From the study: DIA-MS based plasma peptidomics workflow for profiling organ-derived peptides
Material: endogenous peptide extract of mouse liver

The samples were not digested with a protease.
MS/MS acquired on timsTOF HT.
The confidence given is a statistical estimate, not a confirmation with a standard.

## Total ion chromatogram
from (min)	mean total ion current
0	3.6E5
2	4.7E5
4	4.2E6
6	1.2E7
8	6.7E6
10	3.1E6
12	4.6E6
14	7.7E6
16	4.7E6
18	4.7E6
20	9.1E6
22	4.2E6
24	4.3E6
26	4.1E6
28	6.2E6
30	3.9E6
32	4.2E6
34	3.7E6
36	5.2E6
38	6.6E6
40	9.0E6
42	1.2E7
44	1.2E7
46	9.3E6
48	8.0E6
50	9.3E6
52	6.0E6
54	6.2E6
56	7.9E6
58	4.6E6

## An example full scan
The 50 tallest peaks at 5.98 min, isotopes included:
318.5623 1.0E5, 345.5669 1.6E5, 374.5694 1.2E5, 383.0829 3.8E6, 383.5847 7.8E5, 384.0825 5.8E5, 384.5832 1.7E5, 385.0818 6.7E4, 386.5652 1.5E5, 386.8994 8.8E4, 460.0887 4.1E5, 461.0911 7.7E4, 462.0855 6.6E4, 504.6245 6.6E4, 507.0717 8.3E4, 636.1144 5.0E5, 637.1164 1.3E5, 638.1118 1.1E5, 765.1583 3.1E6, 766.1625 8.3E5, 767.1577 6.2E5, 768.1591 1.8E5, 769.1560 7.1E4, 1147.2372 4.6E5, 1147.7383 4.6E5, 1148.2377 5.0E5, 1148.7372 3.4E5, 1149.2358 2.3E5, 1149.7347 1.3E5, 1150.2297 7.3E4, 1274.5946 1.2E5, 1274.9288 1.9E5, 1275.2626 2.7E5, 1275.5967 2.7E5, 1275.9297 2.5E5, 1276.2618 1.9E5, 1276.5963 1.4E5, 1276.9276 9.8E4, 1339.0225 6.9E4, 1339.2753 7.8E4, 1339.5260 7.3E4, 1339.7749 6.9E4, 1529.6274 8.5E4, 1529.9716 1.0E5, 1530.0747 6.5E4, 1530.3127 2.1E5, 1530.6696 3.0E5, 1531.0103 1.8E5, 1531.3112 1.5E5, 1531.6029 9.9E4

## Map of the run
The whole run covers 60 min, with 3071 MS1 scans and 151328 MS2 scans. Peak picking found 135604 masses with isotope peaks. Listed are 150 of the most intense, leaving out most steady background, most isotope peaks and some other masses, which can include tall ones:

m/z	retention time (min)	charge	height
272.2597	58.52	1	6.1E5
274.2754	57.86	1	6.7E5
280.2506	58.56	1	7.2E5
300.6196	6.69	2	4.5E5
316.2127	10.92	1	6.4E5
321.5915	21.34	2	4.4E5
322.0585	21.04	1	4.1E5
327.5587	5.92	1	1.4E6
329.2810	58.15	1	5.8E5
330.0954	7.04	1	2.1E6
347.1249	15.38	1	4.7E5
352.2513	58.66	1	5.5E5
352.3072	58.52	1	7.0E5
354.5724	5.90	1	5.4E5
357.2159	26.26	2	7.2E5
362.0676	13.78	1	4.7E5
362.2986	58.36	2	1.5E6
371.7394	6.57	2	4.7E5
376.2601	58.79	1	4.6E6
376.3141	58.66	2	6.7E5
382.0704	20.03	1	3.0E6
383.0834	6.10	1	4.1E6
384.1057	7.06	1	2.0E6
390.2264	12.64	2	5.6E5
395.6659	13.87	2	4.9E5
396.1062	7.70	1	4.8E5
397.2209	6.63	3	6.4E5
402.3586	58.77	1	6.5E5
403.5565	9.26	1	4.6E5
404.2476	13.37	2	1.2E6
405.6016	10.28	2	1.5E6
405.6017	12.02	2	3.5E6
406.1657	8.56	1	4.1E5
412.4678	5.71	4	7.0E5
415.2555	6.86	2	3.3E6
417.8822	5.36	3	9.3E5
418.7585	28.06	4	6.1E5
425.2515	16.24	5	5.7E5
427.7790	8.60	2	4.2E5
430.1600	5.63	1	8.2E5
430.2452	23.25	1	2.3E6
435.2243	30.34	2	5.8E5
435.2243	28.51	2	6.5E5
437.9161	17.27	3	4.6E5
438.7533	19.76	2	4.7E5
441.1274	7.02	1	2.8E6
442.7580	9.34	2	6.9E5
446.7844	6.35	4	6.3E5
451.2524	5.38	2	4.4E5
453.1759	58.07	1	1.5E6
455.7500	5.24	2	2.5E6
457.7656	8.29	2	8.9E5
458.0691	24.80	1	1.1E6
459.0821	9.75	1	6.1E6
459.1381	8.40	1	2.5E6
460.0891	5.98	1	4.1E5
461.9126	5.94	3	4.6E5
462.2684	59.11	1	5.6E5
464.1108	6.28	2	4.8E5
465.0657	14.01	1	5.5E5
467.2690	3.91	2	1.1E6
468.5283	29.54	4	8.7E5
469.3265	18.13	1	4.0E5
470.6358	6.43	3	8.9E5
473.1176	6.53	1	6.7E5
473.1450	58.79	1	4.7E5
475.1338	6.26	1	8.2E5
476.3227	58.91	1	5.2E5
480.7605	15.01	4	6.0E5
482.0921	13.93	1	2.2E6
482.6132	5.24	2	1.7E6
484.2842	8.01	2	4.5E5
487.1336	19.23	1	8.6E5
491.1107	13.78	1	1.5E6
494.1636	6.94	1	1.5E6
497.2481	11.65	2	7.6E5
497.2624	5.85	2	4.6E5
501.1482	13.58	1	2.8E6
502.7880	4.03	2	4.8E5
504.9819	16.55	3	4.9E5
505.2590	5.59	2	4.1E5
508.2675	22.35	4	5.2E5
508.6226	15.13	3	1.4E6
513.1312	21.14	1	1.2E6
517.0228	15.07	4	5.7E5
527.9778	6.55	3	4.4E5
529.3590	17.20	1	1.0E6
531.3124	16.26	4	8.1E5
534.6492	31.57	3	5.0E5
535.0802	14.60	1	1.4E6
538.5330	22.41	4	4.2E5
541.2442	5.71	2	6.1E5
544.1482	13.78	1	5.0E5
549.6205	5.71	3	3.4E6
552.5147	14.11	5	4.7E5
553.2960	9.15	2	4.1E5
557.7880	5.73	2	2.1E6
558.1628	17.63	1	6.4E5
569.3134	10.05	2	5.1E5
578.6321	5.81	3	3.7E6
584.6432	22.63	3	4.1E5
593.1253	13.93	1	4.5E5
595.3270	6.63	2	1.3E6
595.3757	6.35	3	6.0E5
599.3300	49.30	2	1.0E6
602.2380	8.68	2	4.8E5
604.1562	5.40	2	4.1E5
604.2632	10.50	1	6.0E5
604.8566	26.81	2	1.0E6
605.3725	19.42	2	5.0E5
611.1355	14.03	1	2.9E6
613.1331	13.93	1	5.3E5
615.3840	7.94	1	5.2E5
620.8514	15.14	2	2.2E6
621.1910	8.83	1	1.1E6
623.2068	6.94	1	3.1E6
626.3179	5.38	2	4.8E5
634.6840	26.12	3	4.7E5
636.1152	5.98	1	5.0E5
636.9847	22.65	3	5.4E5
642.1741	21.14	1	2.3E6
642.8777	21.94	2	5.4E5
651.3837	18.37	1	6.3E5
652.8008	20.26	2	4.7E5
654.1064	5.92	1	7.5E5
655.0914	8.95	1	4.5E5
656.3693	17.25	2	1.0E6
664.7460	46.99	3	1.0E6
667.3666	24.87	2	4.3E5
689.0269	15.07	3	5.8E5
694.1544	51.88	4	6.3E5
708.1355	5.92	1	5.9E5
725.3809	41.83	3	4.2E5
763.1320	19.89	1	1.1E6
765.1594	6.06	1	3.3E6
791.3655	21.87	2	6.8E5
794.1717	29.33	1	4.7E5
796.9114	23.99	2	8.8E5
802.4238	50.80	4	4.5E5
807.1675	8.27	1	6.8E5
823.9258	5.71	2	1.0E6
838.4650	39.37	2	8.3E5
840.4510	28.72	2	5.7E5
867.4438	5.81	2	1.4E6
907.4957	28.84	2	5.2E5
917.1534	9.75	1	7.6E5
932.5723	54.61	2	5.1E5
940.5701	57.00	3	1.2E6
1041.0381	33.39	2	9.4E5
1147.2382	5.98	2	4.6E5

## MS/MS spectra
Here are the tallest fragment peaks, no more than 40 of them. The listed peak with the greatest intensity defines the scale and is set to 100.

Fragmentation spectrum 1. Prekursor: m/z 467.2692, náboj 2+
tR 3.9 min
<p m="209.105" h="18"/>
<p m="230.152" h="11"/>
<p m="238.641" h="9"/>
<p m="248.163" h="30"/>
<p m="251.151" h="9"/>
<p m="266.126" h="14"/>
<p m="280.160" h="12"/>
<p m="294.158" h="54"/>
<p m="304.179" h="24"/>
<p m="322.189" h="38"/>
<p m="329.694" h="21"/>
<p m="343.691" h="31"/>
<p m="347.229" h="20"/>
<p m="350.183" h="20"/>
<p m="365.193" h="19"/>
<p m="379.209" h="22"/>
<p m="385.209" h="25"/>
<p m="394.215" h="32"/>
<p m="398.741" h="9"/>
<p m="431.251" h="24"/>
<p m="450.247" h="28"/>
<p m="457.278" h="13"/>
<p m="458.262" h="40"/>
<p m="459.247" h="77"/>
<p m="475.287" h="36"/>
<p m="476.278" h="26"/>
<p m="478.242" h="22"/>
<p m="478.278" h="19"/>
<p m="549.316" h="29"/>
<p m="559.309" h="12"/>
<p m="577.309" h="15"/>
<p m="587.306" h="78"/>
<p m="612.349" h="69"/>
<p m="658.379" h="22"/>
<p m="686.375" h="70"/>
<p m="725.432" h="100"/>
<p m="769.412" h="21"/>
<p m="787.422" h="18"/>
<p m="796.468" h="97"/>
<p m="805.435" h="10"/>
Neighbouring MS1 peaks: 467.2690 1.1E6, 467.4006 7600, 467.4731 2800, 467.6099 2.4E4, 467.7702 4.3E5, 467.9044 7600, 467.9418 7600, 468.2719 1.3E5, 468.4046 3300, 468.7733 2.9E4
Sequence: HAIHQVTK [0.99]
From: Aspartate aminotransferase, mitochondrial (Got2, P05202)
Interpreted peaks: {"209.105": "b_2", "230.152": "y_2-H2O", "248.163": "y_2", "251.151": "int(IH)", "266.126": "int(HQ)", "294.158": "b_5 2+", "304.179": "b_3-H2O", "322.189": "b_3", "343.691": "b_6 2+", "347.229": "y_3", "365.193": "int(HQV)", "379.209": "int(IHQ)", "385.209": "b_7-H2O 2+", "394.215": "b_7 2+", "398.741": "y_7 2+", "431.251": "a_4", "450.247": "int(AIHQ)", "457.278": "y_4-H2O", "458.262": "prec-H2O 2+", "459.247": "b_4", "475.287": "y_4", "478.278": "int(IHQV)", "559.309": "a_5", "587.306": "b_5", "612.349": "y_5", "658.379": "a_6", "686.375": "b_6", "725.432": "y_6", "769.412": "b_7-H2O", "787.422": "b_7", "796.468": "y_7"}

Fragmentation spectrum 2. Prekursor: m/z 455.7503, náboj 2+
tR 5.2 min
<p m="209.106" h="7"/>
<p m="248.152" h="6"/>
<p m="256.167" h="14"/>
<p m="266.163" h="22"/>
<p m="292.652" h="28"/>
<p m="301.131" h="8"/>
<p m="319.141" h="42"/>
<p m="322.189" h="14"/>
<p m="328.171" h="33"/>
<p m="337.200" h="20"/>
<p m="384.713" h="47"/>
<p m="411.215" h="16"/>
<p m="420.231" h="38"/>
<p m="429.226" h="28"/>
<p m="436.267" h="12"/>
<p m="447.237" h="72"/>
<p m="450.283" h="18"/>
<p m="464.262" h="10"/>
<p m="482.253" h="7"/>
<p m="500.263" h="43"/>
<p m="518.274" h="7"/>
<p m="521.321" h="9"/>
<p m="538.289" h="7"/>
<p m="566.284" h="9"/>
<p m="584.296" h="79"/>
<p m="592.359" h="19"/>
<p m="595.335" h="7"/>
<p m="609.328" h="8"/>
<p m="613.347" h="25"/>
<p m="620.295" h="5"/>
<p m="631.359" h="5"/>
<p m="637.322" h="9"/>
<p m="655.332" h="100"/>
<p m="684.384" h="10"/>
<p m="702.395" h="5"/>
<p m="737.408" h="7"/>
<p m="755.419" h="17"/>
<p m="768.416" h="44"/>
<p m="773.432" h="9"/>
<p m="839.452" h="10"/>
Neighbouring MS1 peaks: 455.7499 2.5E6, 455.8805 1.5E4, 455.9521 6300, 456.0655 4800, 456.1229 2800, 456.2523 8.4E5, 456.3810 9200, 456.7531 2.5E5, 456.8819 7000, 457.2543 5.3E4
Sequence: AALAHKYH [0.99]
From: Beta-globin (Hbb-bs, A8DUK4)
Interpreted peaks: {"209.106": "int(AH)", "256.167": "b_3", "266.163": "int(HK)", "292.652": "y_4 2+", "301.131": "y_2-H2O", "319.141": "y_2", "322.189": "int(LAH)", "328.171": "y_5 2+", "337.200": "int(AHK)", "384.713": "y_6 2+", "420.231": "y_7 2+", "429.226": "y_3-H2O", "436.267": "a_5", "447.237": "y_3", "450.283": "int(LAHK)", "464.262": "b_5", "500.263": "int(AHKY)", "566.284": "y_4-H2O", "584.296": "y_4", "592.359": "b_6", "655.332": "y_5", "737.408": "b_7-H2O", "755.419": "b_7", "768.416": "y_6", "839.452": "y_7"}

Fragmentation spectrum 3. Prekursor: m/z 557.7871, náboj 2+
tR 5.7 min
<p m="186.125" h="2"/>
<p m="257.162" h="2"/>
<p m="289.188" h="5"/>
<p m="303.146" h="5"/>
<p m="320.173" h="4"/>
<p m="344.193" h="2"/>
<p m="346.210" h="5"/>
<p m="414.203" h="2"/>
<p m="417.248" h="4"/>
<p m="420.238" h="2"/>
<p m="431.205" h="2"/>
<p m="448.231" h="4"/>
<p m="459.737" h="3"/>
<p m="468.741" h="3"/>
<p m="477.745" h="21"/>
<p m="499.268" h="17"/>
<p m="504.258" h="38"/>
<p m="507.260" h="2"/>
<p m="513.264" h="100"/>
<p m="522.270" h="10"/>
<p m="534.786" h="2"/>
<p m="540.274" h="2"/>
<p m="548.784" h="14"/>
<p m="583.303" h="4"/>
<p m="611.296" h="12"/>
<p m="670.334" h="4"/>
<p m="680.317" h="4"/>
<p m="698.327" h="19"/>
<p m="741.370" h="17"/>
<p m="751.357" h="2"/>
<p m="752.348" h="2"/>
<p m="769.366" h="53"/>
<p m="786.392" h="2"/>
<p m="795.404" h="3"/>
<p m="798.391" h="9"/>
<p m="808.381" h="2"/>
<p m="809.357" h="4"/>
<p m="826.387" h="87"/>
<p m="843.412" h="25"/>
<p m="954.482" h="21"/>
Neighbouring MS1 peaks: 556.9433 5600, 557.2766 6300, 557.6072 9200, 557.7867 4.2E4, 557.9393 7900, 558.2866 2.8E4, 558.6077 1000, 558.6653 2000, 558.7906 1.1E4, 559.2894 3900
Sequence: YRQYSAGKAA [0.99]
From: Carbamoyl-phosphate synthase [ammonia], mitochondrial (Cps1, Q8C196)
Interpreted peaks: {"186.125": "int(GK)", "257.162": "int(AGK)", "289.188": "y_3", "303.146": "b_2-NH3", "320.173": "b_2", "344.193": "int(SAGK)", "346.210": "y_4", "417.248": "y_5", "420.238": "a_3", "431.205": "b_3-NH3", "448.231": "b_3", "468.741": "b_8-H2O 2+", "477.745": "b_8 2+", "504.258": "b_9-H2O 2+", "513.264": "b_9 2+", "548.784": "prec-H2O 2+", "583.303": "a_4", "611.296": "b_4", "670.334": "a_5", "680.317": "b_5-H2O", "698.327": "b_5", "741.370": "a_6", "751.357": "b_6-H2O", "769.366": "b_6", "795.404": "y_8", "798.391": "a_7", "808.381": "b_7-H2O", "809.357": "b_7-NH3", "826.387": "b_7", "954.482": "b_8"}

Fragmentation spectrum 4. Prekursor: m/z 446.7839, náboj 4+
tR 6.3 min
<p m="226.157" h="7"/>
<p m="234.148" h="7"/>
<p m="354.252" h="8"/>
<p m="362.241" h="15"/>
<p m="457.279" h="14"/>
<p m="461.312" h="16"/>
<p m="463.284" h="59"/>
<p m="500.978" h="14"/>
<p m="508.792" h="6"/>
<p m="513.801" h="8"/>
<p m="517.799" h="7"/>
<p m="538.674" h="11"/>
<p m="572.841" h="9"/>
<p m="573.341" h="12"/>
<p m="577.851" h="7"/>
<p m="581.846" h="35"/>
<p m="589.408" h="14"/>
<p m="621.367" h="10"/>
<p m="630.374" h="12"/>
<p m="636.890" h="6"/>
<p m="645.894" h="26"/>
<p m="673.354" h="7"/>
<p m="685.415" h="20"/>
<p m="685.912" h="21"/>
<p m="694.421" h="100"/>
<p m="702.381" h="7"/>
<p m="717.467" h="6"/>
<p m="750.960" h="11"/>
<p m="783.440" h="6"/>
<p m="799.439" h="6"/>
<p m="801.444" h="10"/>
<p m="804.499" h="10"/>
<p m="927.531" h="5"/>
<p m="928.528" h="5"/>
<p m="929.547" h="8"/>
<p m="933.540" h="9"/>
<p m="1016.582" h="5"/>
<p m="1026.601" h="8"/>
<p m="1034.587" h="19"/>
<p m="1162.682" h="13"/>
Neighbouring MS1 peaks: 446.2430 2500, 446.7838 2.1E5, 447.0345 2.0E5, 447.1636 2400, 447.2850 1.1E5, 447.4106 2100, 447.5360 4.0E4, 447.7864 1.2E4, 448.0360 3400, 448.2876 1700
Sequence: AVLLPKKTESQKVKSK [0.99]
From: Histone H2A.J (H2aj, Q8R1M2)
Interpreted peaks: {"226.157": "int(PK)", "234.148": "y_2", "354.252": "int(PKK)", "362.241": "y_3", "461.312": "y_4", "463.284": "y_12 3+", "500.978": "y_13 3+", "508.792": "y_9-H2O 2+", "517.799": "y_9 2+", "538.674": "y_14 3+", "572.841": "y_10-H2O 2+", "573.341": "y_10-NH3 2+", "581.846": "y_10 2+", "589.408": "y_5", "636.890": "y_11-H2O 2+", "645.894": "y_11 2+", "685.415": "y_12-H2O 2+", "685.912": "y_12-NH3 2+", "694.421": "y_12 2+", "717.467": "y_6", "750.960": "y_13 2+", "804.499": "y_7", "933.540": "y_8", "1016.582": "y_9-H2O", "1034.587": "y_9", "1162.682": "y_10"}

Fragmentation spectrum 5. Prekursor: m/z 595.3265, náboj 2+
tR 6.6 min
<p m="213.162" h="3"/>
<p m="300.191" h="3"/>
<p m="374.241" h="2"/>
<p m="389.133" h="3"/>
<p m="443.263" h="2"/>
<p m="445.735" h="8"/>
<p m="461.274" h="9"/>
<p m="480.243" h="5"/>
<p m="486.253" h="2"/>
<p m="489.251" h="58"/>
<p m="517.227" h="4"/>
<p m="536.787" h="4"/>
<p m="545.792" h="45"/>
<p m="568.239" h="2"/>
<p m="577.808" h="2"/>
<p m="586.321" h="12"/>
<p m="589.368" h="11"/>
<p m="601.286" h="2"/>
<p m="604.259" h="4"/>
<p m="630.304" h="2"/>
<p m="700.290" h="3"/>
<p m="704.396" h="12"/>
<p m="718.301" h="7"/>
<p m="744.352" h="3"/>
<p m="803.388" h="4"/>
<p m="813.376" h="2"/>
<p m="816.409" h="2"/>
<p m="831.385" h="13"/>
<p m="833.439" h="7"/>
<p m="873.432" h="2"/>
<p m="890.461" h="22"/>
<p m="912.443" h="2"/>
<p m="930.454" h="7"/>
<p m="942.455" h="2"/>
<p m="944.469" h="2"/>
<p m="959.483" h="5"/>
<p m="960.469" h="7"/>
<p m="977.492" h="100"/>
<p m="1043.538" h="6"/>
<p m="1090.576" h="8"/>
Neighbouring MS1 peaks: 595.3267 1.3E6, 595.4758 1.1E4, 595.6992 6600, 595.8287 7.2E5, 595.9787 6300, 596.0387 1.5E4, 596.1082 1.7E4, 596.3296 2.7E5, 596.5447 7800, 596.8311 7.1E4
Sequence: VLSGEDKSNIK [0.99]
From: Hemoglobin subunit alpha (Hba, P01942) (or a close relative)
Interpreted peaks: {"213.162": "b_2", "300.191": "b_3", "374.241": "y_3", "389.133": "int(SGED)", "443.263": "y_4-H2O", "445.735": "y_8 2+", "461.274": "y_4", "480.243": "y_9-H2O 2+", "486.253": "b_5", "489.251": "y_9 2+", "536.787": "y_10-H2O 2+", "545.792": "y_10 2+", "586.321": "prec-H2O 2+", "589.368": "y_5", "601.286": "b_6", "704.396": "y_6", "816.409": "b_8", "833.439": "y_7", "873.432": "y_8-NH3", "890.461": "y_8", "912.443": "b_9-H2O", "930.454": "b_9", "959.483": "y_9-H2O", "960.469": "y_9-NH3", "977.492": "y_9", "1043.538": "b_10", "1090.576": "y_10"}

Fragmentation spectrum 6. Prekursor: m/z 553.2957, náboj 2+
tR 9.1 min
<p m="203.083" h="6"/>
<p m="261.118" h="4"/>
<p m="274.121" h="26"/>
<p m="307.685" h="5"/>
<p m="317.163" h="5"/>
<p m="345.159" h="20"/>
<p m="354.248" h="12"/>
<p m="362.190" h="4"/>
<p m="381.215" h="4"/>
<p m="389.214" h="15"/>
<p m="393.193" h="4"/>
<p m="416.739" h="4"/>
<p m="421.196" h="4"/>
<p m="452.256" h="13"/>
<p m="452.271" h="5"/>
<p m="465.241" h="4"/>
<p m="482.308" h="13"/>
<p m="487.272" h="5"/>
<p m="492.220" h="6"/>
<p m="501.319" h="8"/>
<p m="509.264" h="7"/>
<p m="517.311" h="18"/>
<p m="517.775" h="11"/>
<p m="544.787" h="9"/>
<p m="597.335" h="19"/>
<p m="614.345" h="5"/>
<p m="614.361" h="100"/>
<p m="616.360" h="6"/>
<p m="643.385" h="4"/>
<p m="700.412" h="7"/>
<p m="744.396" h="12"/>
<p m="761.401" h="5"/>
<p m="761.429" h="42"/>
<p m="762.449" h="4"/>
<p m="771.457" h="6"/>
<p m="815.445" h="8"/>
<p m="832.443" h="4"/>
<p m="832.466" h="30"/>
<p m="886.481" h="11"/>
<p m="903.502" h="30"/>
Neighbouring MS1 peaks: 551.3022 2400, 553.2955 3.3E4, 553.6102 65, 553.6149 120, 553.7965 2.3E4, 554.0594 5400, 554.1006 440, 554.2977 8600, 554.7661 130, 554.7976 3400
Sequence: AMAAFPKKQN [0.99]
From: Cytochrome c oxidase subunit 7A2, mitochondrial (Cox7a2, P48771)
Interpreted peaks: {"203.083": "b_2", "261.118": "y_2", "274.121": "b_3", "307.685": "y_5 2+", "317.163": "a_4", "345.159": "b_4", "354.248": "int(PKK)", "381.215": "y_6 2+", "389.214": "y_3", "416.739": "y_7 2+", "452.256": "y_8 2+", "482.308": "int(PKKQ)", "487.272": "b_9 2+", "492.220": "b_5", "501.319": "int(FPKK)", "509.264": "y_9-NH3 2+", "517.311": "y_4", "517.775": "y_9 2+", "544.787": "prec-NH3 2+", "597.335": "y_5-NH3", "614.361": "y_5", "744.396": "y_6-NH3", "761.429": "y_6", "815.445": "y_7-NH3", "832.466": "y_7", "886.481": "y_8-NH3", "903.502": "y_8"}

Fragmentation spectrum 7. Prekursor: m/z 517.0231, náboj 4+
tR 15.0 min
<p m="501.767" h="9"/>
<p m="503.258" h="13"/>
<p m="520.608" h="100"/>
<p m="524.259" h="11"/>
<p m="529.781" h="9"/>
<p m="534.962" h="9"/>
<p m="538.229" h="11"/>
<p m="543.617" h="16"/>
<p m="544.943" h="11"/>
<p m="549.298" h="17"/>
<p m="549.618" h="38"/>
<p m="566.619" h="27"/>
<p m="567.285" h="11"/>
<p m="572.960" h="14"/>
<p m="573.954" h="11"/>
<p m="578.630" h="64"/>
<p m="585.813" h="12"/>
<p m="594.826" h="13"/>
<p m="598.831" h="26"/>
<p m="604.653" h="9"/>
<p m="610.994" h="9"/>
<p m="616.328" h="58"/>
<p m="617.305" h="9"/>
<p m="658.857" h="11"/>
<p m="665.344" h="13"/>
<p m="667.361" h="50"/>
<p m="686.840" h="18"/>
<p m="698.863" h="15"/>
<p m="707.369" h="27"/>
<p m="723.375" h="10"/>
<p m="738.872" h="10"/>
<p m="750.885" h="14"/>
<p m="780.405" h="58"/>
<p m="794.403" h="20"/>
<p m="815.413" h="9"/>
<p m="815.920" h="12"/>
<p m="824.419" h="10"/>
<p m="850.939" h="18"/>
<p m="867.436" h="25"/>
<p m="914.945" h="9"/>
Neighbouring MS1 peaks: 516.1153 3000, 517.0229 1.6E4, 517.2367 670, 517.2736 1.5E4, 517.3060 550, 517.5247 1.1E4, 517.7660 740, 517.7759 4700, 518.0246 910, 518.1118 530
Sequence: AFLSSPEHVNRPINGNGKQ [0.99]
From: Glutathione S-transferase P 1 (Gstp1, P19157) (or a close relative)
Interpreted peaks: {"503.258": "y_5", "520.608": "y_14 3+", "549.298": "y_10 2+", "549.618": "y_15 3+", "578.630": "b_16 3+", "598.831": "y_11 2+", "616.328": "y_17 3+", "617.305": "y_6", "658.857": "y_12-NH3 2+", "665.344": "y_18 3+", "667.361": "y_12 2+", "723.375": "y_13-NH3 2+", "780.405": "y_14 2+", "815.413": "y_15-NH3 2+", "815.920": "y_15-NH3 2+ 13C", "867.436": "b_16 2+"}

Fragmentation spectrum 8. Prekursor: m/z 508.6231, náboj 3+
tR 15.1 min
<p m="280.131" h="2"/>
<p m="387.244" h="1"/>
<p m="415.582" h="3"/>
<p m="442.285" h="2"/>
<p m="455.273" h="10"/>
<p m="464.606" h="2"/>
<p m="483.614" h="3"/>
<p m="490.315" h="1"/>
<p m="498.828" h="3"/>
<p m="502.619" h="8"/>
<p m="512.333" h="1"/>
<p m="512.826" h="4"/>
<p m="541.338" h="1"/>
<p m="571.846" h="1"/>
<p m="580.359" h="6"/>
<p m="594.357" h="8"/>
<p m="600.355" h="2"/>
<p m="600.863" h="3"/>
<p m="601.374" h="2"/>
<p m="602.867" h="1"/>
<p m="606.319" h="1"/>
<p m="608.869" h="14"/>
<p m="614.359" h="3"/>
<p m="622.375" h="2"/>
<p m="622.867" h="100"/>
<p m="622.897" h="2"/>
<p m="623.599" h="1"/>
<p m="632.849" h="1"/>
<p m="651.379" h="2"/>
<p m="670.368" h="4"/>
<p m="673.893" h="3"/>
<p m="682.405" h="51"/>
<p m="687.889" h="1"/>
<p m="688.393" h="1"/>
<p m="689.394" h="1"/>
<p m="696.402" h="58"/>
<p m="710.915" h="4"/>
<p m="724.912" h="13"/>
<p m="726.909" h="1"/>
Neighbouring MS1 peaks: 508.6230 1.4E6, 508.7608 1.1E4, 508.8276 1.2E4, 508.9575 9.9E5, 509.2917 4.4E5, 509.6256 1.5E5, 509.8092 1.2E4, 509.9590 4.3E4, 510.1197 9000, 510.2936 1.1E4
Sequence: ALKRQGRTLYGFGG [0.99]
From: Histone H4 (H4c1, P62806)
Interpreted peaks: {"280.131": "y_3", "502.619": "prec-H2O 3+", "512.826": "b_9 2+", "580.359": "b_5-NH3", "594.357": "b_10 2+", "606.319": "y_11 2+", "614.359": "b_11-NH3 2+", "622.867": "b_11 2+", "670.368": "y_12 2+", "687.889": "b_12-NH3 2+", "688.393": "b_12-NH3 2+ 13C", "696.402": "b_12 2+", "724.912": "b_13 2+", "726.909": "y_13 2+"}

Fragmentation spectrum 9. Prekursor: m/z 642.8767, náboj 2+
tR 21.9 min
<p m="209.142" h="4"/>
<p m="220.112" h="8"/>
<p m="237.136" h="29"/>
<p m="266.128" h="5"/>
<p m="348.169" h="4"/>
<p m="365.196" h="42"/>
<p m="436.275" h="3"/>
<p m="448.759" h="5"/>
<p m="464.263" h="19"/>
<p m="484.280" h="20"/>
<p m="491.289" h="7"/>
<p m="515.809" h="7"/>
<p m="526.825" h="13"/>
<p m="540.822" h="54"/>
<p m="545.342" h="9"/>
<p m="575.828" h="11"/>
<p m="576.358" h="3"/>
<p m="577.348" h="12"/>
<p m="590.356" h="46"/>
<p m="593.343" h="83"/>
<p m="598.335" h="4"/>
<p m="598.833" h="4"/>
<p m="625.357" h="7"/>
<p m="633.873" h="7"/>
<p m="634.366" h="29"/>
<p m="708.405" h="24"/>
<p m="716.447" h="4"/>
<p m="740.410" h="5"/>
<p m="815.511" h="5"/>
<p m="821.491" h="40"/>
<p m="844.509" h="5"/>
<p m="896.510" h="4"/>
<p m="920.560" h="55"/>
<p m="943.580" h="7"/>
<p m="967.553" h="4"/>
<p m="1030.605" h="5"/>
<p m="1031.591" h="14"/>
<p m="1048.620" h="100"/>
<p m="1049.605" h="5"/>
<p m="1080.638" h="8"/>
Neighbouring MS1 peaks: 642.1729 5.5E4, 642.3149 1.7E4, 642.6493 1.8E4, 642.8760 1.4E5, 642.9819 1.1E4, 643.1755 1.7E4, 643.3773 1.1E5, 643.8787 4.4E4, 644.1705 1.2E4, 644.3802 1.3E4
Sequence: VHQVLYRALVS [0.99]
From: Thiosulfate sulfurtransferase (Tst, P52196)
Interpreted peaks: {"209.142": "a_2", "237.136": "b_2", "266.128": "int(HQ)", "348.169": "b_3-NH3", "365.196": "b_3", "448.759": "b_7 2+", "464.263": "b_4", "484.280": "b_8 2+", "515.809": "y_9-H2O 2+", "540.822": "b_9 2+", "545.342": "y_5", "577.348": "b_5", "590.356": "b_10 2+", "593.343": "y_10 2+", "633.873": "prec-H2O 2+", "634.366": "prec-NH3 2+", "708.405": "y_6", "740.410": "b_6", "821.491": "y_7", "896.510": "b_7", "920.560": "y_8", "967.553": "b_8", "1030.605": "y_9-H2O", "1031.591": "y_9-NH3", "1048.620": "y_9", "1080.638": "b_9"}

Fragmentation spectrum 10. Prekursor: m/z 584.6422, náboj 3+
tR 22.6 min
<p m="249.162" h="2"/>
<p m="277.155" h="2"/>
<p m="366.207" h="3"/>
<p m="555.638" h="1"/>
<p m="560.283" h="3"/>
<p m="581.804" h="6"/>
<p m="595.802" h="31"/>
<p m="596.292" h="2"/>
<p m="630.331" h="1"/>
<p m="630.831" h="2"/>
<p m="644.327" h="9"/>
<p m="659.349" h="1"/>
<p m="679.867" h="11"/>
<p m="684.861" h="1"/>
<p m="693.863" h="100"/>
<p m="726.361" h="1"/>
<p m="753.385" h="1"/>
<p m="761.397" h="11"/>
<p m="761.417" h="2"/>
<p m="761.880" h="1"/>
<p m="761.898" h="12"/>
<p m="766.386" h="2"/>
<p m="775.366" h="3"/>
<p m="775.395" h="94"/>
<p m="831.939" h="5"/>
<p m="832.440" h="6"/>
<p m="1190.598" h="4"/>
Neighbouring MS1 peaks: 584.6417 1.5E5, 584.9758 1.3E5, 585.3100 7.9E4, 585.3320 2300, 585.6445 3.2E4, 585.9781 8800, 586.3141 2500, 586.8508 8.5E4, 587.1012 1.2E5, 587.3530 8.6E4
Sequence: KGNYSERVGAGAPVYLA [0.90]
From: Histone H2A type 1-B (H2ac4, C0HKE1) (or a close relative)
Interpreted peaks: {"249.162": "int(YL-CO)", "277.155": "int(YL)", "366.207": "y_3", "560.283": "b_11 2+", "595.802": "b_12 2+", "644.327": "b_13 2+", "684.861": "b_14-H2O 2+", "693.863": "b_14 2+", "761.417": "y_8", "766.386": "b_15-H2O 2+", "775.395": "b_15 2+", "831.939": "b_16 2+", "832.440": "b_16 2+ 13C", "1190.598": "b_12"}

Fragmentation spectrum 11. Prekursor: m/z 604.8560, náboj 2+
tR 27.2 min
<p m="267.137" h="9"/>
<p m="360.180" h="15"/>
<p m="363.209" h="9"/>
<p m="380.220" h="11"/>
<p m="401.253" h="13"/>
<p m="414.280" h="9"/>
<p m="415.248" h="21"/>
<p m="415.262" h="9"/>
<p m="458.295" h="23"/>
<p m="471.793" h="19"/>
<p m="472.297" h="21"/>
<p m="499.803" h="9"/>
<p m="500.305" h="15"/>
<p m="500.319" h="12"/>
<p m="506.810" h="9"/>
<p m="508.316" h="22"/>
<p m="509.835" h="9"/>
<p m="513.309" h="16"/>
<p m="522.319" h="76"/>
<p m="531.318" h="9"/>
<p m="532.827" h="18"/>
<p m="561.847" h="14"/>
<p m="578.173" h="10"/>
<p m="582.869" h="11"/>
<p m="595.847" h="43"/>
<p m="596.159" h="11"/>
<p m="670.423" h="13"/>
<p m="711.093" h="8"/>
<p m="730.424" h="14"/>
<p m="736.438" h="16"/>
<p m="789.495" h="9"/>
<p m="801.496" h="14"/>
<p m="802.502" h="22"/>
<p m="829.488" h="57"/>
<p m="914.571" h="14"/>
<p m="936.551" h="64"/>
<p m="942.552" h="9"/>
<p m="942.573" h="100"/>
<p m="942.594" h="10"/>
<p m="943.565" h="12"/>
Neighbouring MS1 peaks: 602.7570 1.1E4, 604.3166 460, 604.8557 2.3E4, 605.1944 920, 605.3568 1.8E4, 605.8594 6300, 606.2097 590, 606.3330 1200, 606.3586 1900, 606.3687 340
Sequence: SGKSIRTVLTF [0.99]
From: Alcohol dehydrogenase 1 (Adh1, P00329) (or a close relative)
Interpreted peaks: {"267.137": "y_2", "380.220": "y_3", "415.248": "b_8 2+", "471.793": "b_9 2+", "472.297": "b_9 2+ 13C", "513.309": "b_10-H2O 2+", "522.319": "b_10 2+", "532.827": "y_9 2+", "595.847": "prec-H2O 2+", "730.424": "b_7", "736.438": "y_6", "801.496": "a_8", "829.488": "b_8", "936.551": "y_8", "942.573": "b_9"}

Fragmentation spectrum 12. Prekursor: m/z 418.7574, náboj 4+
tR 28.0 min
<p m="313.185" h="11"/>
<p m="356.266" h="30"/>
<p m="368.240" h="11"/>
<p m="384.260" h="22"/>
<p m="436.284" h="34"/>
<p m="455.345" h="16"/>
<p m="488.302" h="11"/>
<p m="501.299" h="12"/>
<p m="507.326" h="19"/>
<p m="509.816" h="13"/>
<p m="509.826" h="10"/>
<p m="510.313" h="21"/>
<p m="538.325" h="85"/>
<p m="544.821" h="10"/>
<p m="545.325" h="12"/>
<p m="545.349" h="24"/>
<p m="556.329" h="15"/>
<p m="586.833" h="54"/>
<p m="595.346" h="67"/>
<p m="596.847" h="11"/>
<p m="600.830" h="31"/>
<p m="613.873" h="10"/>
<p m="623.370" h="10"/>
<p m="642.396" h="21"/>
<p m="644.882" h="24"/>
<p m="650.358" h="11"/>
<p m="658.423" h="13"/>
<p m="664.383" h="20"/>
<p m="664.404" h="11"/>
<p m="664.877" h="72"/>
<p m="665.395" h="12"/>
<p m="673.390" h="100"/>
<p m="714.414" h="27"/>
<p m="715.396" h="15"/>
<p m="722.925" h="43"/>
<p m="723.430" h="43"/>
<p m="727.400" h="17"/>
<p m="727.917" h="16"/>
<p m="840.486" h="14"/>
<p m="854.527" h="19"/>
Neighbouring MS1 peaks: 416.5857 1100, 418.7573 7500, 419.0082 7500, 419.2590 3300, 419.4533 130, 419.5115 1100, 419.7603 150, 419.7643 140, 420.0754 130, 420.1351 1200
Sequence: VKVGVNGFGRIGRLVT [0.99]
From: Glyceraldehyde-3-phosphate dehydrogenase (Gapdh, P16858)
Interpreted peaks: {"356.266": "a_4", "384.260": "b_4", "436.284": "y_8 2+", "501.299": "y_9-NH3 2+", "509.816": "y_9 2+", "538.325": "y_10 2+", "545.349": "y_5", "586.833": "y_11-NH3 2+", "595.346": "y_11 2+", "644.882": "y_12 2+", "658.423": "y_6", "664.383": "y_13-H2O 2+", "664.877": "y_13-NH3 2+", "673.390": "y_13 2+", "714.414": "y_14-NH3 2+", "722.925": "y_14 2+", "723.430": "y_14 2+ 13C", "840.486": "b_9-H2O", "854.527": "y_8-NH3"}

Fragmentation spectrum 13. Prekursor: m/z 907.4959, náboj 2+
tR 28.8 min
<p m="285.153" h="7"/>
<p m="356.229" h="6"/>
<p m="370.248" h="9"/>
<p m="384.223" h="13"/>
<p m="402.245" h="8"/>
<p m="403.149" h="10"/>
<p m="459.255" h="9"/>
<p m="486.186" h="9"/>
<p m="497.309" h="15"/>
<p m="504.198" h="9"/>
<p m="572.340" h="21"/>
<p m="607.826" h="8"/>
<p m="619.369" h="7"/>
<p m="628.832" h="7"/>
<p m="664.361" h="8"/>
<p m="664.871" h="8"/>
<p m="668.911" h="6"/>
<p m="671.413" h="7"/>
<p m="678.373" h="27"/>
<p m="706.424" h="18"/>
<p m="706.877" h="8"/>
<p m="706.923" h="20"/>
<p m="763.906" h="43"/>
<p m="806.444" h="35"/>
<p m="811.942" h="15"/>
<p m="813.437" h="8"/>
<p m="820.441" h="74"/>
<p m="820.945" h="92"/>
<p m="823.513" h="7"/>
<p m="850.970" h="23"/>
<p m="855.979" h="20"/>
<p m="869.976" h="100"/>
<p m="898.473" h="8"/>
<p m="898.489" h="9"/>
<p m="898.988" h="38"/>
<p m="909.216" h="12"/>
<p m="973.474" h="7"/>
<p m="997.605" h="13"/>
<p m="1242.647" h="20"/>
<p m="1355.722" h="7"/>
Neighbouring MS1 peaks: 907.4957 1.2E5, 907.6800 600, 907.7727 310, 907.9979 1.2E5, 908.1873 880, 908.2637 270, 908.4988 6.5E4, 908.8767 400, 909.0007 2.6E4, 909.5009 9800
Sequence: [+42.0106]-ASSDTQGKRVAVIGGGLVG [0.99]
From: Kynurenine 3-monooxygenase (Kmo, Q91WN4)
Interpreted peaks: {"403.149": "b_4", "459.255": "y_6", "486.186": "b_5-H2O", "504.198": "b_5", "572.340": "y_7", "671.413": "y_8", "678.373": "b_13 2+", "706.424": "y_15 2+", "706.877": "b_14 2+", "706.923": "y_15 2+ 13C", "763.906": "b_16 2+", "811.942": "b_17-NH3 2+", "820.441": "b_17 2+", "820.945": "b_17 2+ 13C", "850.970": "y_18 2+", "869.976": "b_18 2+", "898.489": "prec-H2O 2+", "898.988": "prec-NH3 2+", "973.474": "b_9", "997.605": "y_11", "1242.647": "b_12", "1355.722": "b_13"}

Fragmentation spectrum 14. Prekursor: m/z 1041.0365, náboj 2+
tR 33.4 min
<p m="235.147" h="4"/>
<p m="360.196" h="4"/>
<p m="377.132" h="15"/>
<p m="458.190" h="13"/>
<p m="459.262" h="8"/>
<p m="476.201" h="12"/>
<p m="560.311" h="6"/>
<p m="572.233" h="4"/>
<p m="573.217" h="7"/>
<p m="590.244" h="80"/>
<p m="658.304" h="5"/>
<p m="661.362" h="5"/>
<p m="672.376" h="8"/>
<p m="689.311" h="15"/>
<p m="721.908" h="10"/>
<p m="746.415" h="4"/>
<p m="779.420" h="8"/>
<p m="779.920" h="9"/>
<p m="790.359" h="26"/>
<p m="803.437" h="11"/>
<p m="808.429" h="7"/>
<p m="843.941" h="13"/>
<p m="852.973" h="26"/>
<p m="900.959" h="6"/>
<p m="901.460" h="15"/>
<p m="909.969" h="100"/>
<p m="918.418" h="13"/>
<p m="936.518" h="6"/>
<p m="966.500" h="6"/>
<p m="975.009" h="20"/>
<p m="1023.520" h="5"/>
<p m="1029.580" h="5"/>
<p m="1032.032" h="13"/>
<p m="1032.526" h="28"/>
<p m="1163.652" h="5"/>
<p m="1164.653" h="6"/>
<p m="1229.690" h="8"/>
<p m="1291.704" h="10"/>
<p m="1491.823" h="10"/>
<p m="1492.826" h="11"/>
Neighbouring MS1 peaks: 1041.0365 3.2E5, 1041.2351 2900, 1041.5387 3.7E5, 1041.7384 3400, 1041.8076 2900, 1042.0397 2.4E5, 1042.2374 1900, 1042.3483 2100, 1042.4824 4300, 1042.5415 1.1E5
Sequence: YVPVTTFKNLQTVNVDEN [0.99]
From: Large ribosomal subunit protein eL31 (Rpl31, P62900)
Interpreted peaks: {"235.147": "a_2", "360.196": "b_3", "377.132": "y_3", "458.190": "y_4-H2O", "459.262": "b_4", "476.201": "y_4", "560.311": "b_5", "572.233": "y_5-H2O", "573.217": "y_5-NH3", "590.244": "y_5", "661.362": "b_6", "689.311": "y_6", "746.415": "b_13 2+", "790.359": "y_7", "803.437": "b_14 2+", "808.429": "b_7", "852.973": "b_15 2+", "900.959": "y_16-H2O 2+", "909.969": "y_16 2+", "918.418": "y_8", "936.518": "b_8", "966.500": "b_17-NH3 2+", "975.009": "b_17 2+", "1032.032": "prec-H2O 2+", "1032.526": "prec-NH3 2+", "1163.652": "b_10", "1164.653": "b_10 13C", "1291.704": "b_11", "1491.823": "b_13", "1492.826": "b_13 13C"}

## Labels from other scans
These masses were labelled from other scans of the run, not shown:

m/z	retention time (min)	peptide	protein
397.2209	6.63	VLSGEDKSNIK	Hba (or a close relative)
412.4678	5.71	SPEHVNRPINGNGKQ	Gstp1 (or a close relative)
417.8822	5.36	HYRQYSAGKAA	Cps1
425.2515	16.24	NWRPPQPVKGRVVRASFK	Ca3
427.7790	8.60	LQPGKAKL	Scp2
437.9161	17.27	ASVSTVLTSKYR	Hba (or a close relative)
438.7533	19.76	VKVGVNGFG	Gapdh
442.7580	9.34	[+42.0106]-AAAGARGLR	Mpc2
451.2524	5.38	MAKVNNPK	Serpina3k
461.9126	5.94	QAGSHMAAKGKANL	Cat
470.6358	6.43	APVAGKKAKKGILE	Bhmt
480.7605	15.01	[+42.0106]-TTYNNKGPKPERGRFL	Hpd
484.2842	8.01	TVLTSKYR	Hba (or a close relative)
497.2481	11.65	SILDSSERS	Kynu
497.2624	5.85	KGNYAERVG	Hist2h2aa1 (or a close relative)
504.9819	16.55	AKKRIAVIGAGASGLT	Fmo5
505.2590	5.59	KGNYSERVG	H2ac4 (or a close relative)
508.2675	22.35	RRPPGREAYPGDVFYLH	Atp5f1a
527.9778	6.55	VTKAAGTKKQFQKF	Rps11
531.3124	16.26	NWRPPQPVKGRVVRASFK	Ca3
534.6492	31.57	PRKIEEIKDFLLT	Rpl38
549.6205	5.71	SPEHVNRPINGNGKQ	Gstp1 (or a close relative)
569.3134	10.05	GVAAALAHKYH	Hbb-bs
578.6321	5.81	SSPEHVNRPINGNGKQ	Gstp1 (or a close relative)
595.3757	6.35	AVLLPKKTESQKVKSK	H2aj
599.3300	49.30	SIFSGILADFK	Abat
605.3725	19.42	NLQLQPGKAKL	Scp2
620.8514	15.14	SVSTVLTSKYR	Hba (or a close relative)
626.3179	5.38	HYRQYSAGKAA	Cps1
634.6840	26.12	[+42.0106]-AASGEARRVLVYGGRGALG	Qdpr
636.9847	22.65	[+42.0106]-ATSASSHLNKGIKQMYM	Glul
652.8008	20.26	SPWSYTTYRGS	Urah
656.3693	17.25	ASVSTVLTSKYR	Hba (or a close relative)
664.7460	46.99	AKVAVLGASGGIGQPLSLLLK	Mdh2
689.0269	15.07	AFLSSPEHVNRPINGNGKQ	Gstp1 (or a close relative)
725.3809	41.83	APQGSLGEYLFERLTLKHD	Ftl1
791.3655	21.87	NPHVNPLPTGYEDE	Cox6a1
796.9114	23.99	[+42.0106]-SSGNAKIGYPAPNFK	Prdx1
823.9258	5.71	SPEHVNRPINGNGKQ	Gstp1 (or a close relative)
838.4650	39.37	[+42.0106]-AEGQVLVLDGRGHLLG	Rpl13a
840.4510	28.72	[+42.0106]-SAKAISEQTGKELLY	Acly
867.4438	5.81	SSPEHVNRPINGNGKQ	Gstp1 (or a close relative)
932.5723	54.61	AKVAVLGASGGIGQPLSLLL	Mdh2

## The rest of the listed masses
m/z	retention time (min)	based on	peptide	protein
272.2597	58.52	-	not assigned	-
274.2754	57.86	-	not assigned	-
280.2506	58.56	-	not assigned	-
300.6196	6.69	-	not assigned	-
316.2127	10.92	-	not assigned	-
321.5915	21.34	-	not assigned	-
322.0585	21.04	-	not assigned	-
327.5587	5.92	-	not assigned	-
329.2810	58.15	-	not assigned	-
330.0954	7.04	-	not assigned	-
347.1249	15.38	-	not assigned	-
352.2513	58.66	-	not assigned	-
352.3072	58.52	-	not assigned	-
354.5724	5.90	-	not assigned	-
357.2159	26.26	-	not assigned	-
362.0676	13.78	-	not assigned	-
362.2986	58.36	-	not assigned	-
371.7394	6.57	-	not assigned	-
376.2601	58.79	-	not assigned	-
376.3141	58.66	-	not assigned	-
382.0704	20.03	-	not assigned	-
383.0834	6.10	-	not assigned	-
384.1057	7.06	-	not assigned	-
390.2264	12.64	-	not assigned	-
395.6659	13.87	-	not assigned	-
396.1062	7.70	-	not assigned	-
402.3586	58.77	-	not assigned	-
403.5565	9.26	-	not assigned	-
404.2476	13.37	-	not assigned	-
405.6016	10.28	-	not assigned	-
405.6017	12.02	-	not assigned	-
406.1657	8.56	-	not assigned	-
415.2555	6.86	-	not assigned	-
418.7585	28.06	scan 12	VKVGVNGFGRIGRLVT	Gapdh
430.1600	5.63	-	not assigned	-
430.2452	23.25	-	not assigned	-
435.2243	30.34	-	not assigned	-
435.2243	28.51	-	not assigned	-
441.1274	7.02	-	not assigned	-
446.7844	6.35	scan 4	AVLLPKKTESQKVKSK	H2aj
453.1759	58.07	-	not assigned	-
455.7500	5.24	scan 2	AALAHKYH	Hbb-bs
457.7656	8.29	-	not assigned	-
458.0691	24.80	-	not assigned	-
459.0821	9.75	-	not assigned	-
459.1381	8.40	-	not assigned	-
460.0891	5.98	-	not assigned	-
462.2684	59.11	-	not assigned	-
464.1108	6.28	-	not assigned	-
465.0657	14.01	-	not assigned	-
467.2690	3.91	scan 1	HAIHQVTK	Got2
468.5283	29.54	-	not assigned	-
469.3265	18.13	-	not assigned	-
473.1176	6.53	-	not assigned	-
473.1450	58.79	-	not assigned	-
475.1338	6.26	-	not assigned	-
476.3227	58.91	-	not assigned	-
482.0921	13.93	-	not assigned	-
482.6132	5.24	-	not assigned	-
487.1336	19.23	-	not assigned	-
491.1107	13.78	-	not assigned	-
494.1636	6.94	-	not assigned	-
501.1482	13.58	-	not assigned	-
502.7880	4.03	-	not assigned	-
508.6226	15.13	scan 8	ALKRQGRTLYGFGG	H4c1
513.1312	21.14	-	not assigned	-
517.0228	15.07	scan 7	AFLSSPEHVNRPINGNGKQ	Gstp1 (or a close relative)
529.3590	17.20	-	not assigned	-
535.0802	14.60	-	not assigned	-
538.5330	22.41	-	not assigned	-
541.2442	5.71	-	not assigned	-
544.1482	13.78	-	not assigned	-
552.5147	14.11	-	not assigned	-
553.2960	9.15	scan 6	AMAAFPKKQN	Cox7a2
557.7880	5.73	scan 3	YRQYSAGKAA	Cps1
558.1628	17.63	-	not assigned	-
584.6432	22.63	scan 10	KGNYSERVGAGAPVYLA	H2ac4 (or a close relative)
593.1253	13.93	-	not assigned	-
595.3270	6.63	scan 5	VLSGEDKSNIK	Hba (or a close relative)
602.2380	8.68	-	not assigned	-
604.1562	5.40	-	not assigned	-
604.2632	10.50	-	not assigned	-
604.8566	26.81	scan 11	SGKSIRTVLTF	Adh1 (or a close relative)
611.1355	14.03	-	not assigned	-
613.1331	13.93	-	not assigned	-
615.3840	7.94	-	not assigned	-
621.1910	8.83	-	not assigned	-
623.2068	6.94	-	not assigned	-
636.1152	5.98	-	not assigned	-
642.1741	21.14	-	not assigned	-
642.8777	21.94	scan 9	VHQVLYRALVS	Tst
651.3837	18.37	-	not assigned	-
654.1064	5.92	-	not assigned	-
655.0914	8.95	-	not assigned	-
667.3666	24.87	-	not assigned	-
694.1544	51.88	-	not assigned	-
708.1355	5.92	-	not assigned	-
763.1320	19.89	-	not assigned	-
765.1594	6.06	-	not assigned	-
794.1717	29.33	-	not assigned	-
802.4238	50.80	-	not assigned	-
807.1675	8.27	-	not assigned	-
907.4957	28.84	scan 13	[+42.0106]-ASSDTQGKRVAVIGGGLVG	Kmo
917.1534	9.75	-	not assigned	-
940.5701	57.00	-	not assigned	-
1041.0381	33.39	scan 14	YVPVTTFKNLQTVNVDEN	Rpl31
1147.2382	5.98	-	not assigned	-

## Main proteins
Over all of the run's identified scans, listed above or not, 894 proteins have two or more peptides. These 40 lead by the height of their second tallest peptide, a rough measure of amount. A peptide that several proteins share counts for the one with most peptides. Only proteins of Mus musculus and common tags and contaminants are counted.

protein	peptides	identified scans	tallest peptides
Glutathione S-transferase P 1 (Gstp1, P19157)	52	132	3.7E6 3.4E6 5.8E5
Hemoglobin subunit alpha (Hba, P01942)	77	193	2.2E6 1.3E6 1.0E6
Carbamoyl-phosphate synthase [ammonia], mitochondrial (Cps1, Q8C196)	84	143	2.1E6 9.3E5 1.6E5
Beta-globin (Hbb-bs, A8DUK4)	43	101	2.5E6 5.1E5 5.1E5
Malate dehydrogenase, mitochondrial (Mdh2, P08249)	16	51	1.0E6 5.1E5 4.3E4
Glyceraldehyde-3-phosphate dehydrogenase (Gapdh, P16858)	19	51	1.3E6 4.7E5 2.3E5
Glutathione S-transferase Mu 1 (Gstm1, P10649)	23	174	7.1E5 4.3E5 4.3E5
Sterol carrier protein 2 (Scp2, P32020)	61	152	5.0E5 4.2E5 2.8E5
Glutathione S-transferase A3 (Gsta3, P30115)	19	52	4.6E5 4.2E5 1.2E5
Histone H2A type 1-B (H2ac4, C0HKE1) (or a close relative)	10	21	4.1E5 4.1E5 2.0E5
Histone H2A.J (H2aj, Q8R1M2)	5	18	6.3E5 3.2E5 3.0E4
Carbonic anhydrase 3 (Ca3, P16015)	35	89	8.1E5 3.1E5 2.1E5
Ornithine transcarbamylase, mitochondrial (Otc, P11725)	24	74	4.4E5 3.1E5 1.4E5
Alcohol dehydrogenase 1 (Adh1, P00329)	28	54	1.0E6 3.0E5 2.7E5
Histone H2A type 2-A (Hist2h2aa1, Q6GSS7) (or a close relative)	27	73	4.6E5 2.8E5 2.8E5
Cytochrome b-c1 complex subunit 9 (Uqcr10, Q8R1I1)	7	18	2.9E5 2.7E5 1.8E5
4-hydroxyphenylpyruvate dioxygenase (Hpd, P49429)	9	25	6.0E5 2.5E5 1.1E5
Histone H4 (H4c1, P62806)	11	24	1.4E6 2.4E5 8.6E4
Cytochrome c oxidase subunit 6A1, mitochondrial (Cox6a1, P43024)	20	49	6.8E5 2.2E5 2.0E5
ATP synthase peripheral stalk subunit b, mitochondrial (Atp5pb, Q9CQQ7)	8	20	3.7E5 2.2E5 6.2E4
Cytochrome c oxidase subunit 7C, mitochondrial (Cox7c, P17665)	15	70	2.2E5 2.1E5 1.8E5
Cytochrome c oxidase subunit 7A2, mitochondrial (Cox7a2, P48771)	10	48	4.1E5 1.9E5 1.6E5
Argininosuccinate synthase (Ass1, P16460)	22	40	2.5E5 1.9E5 1.3E5
Cytochrome c, somatic (Cycs, P62897)	7	26	2.4E5 1.9E5 6.8E4
Betaine--homocysteine S-methyltransferase 1 (Bhmt, O35490)	41	66	8.9E5 1.8E5 1.4E5
Small ribosomal subunit protein eS19 (Rps19, Q9CZX8)	14	26	3.3E5 1.8E5 5.8E4
NADH dehydrogenase [ubiquinone] 1 beta subcomplex subunit 1 (Ndufb1, P0DN34)	3	8	2.5E5 1.8E5 850
Cytochrome c1, heme protein, mitochondrial (Cyc1, Q9D0M3)	4	18	2.2E5 1.7E5 1.3E5
Fibrinogen alpha chain (Fga, E9PV24)	14	35	3.4E5 1.6E5 3.2E4
ATP synthase F(1) complex subunit alpha, mitochondrial (Atp5f1a, Q03265)	16	32	5.2E5 1.6E5 1.1E5
Triosephosphate isomerase (Tpi1, P17751)	7	15	2.9E5 1.5E5 6.4E4
Large ribosomal subunit protein eL31 (Rpl31, P62900)	13	43	9.4E5 1.4E5 3.6E4
ATP-citrate synthase (Acly, Q91V92)	15	22	5.7E5 1.4E5 3.4E4
Histone H2AX (H2ax, P27661)	10	20	1.4E5 1.4E5 3.4E4
Large ribosomal subunit protein eL27 (Rpl27, P61358)	6	20	1.5E5 1.4E5 1.7E4
Coiled-coil-helix-coiled-coil-helix domain containing 10 (Chchd10, Q7TNL9)	18	42	2.1E5 1.3E5 9.9E4
10 kDa heat shock protein, mitochondrial (Hspe1, Q64433)	20	39	1.9E5 1.3E5 7.7E4
3-ketoacyl-CoA thiolase, mitochondrial (Acaa2, Q8BWT1)	20	34	2.9E5 1.3E5 7.5E4
Keratin, type I cytoskeletal 18 (Krt18, P05784)	9	15	5.3E5 1.3E5 4.6E4
Mitochondrial pyruvate carrier 2 (Mpc2, Q9D023)	8	15	6.9E5 1.3E5 4.4E4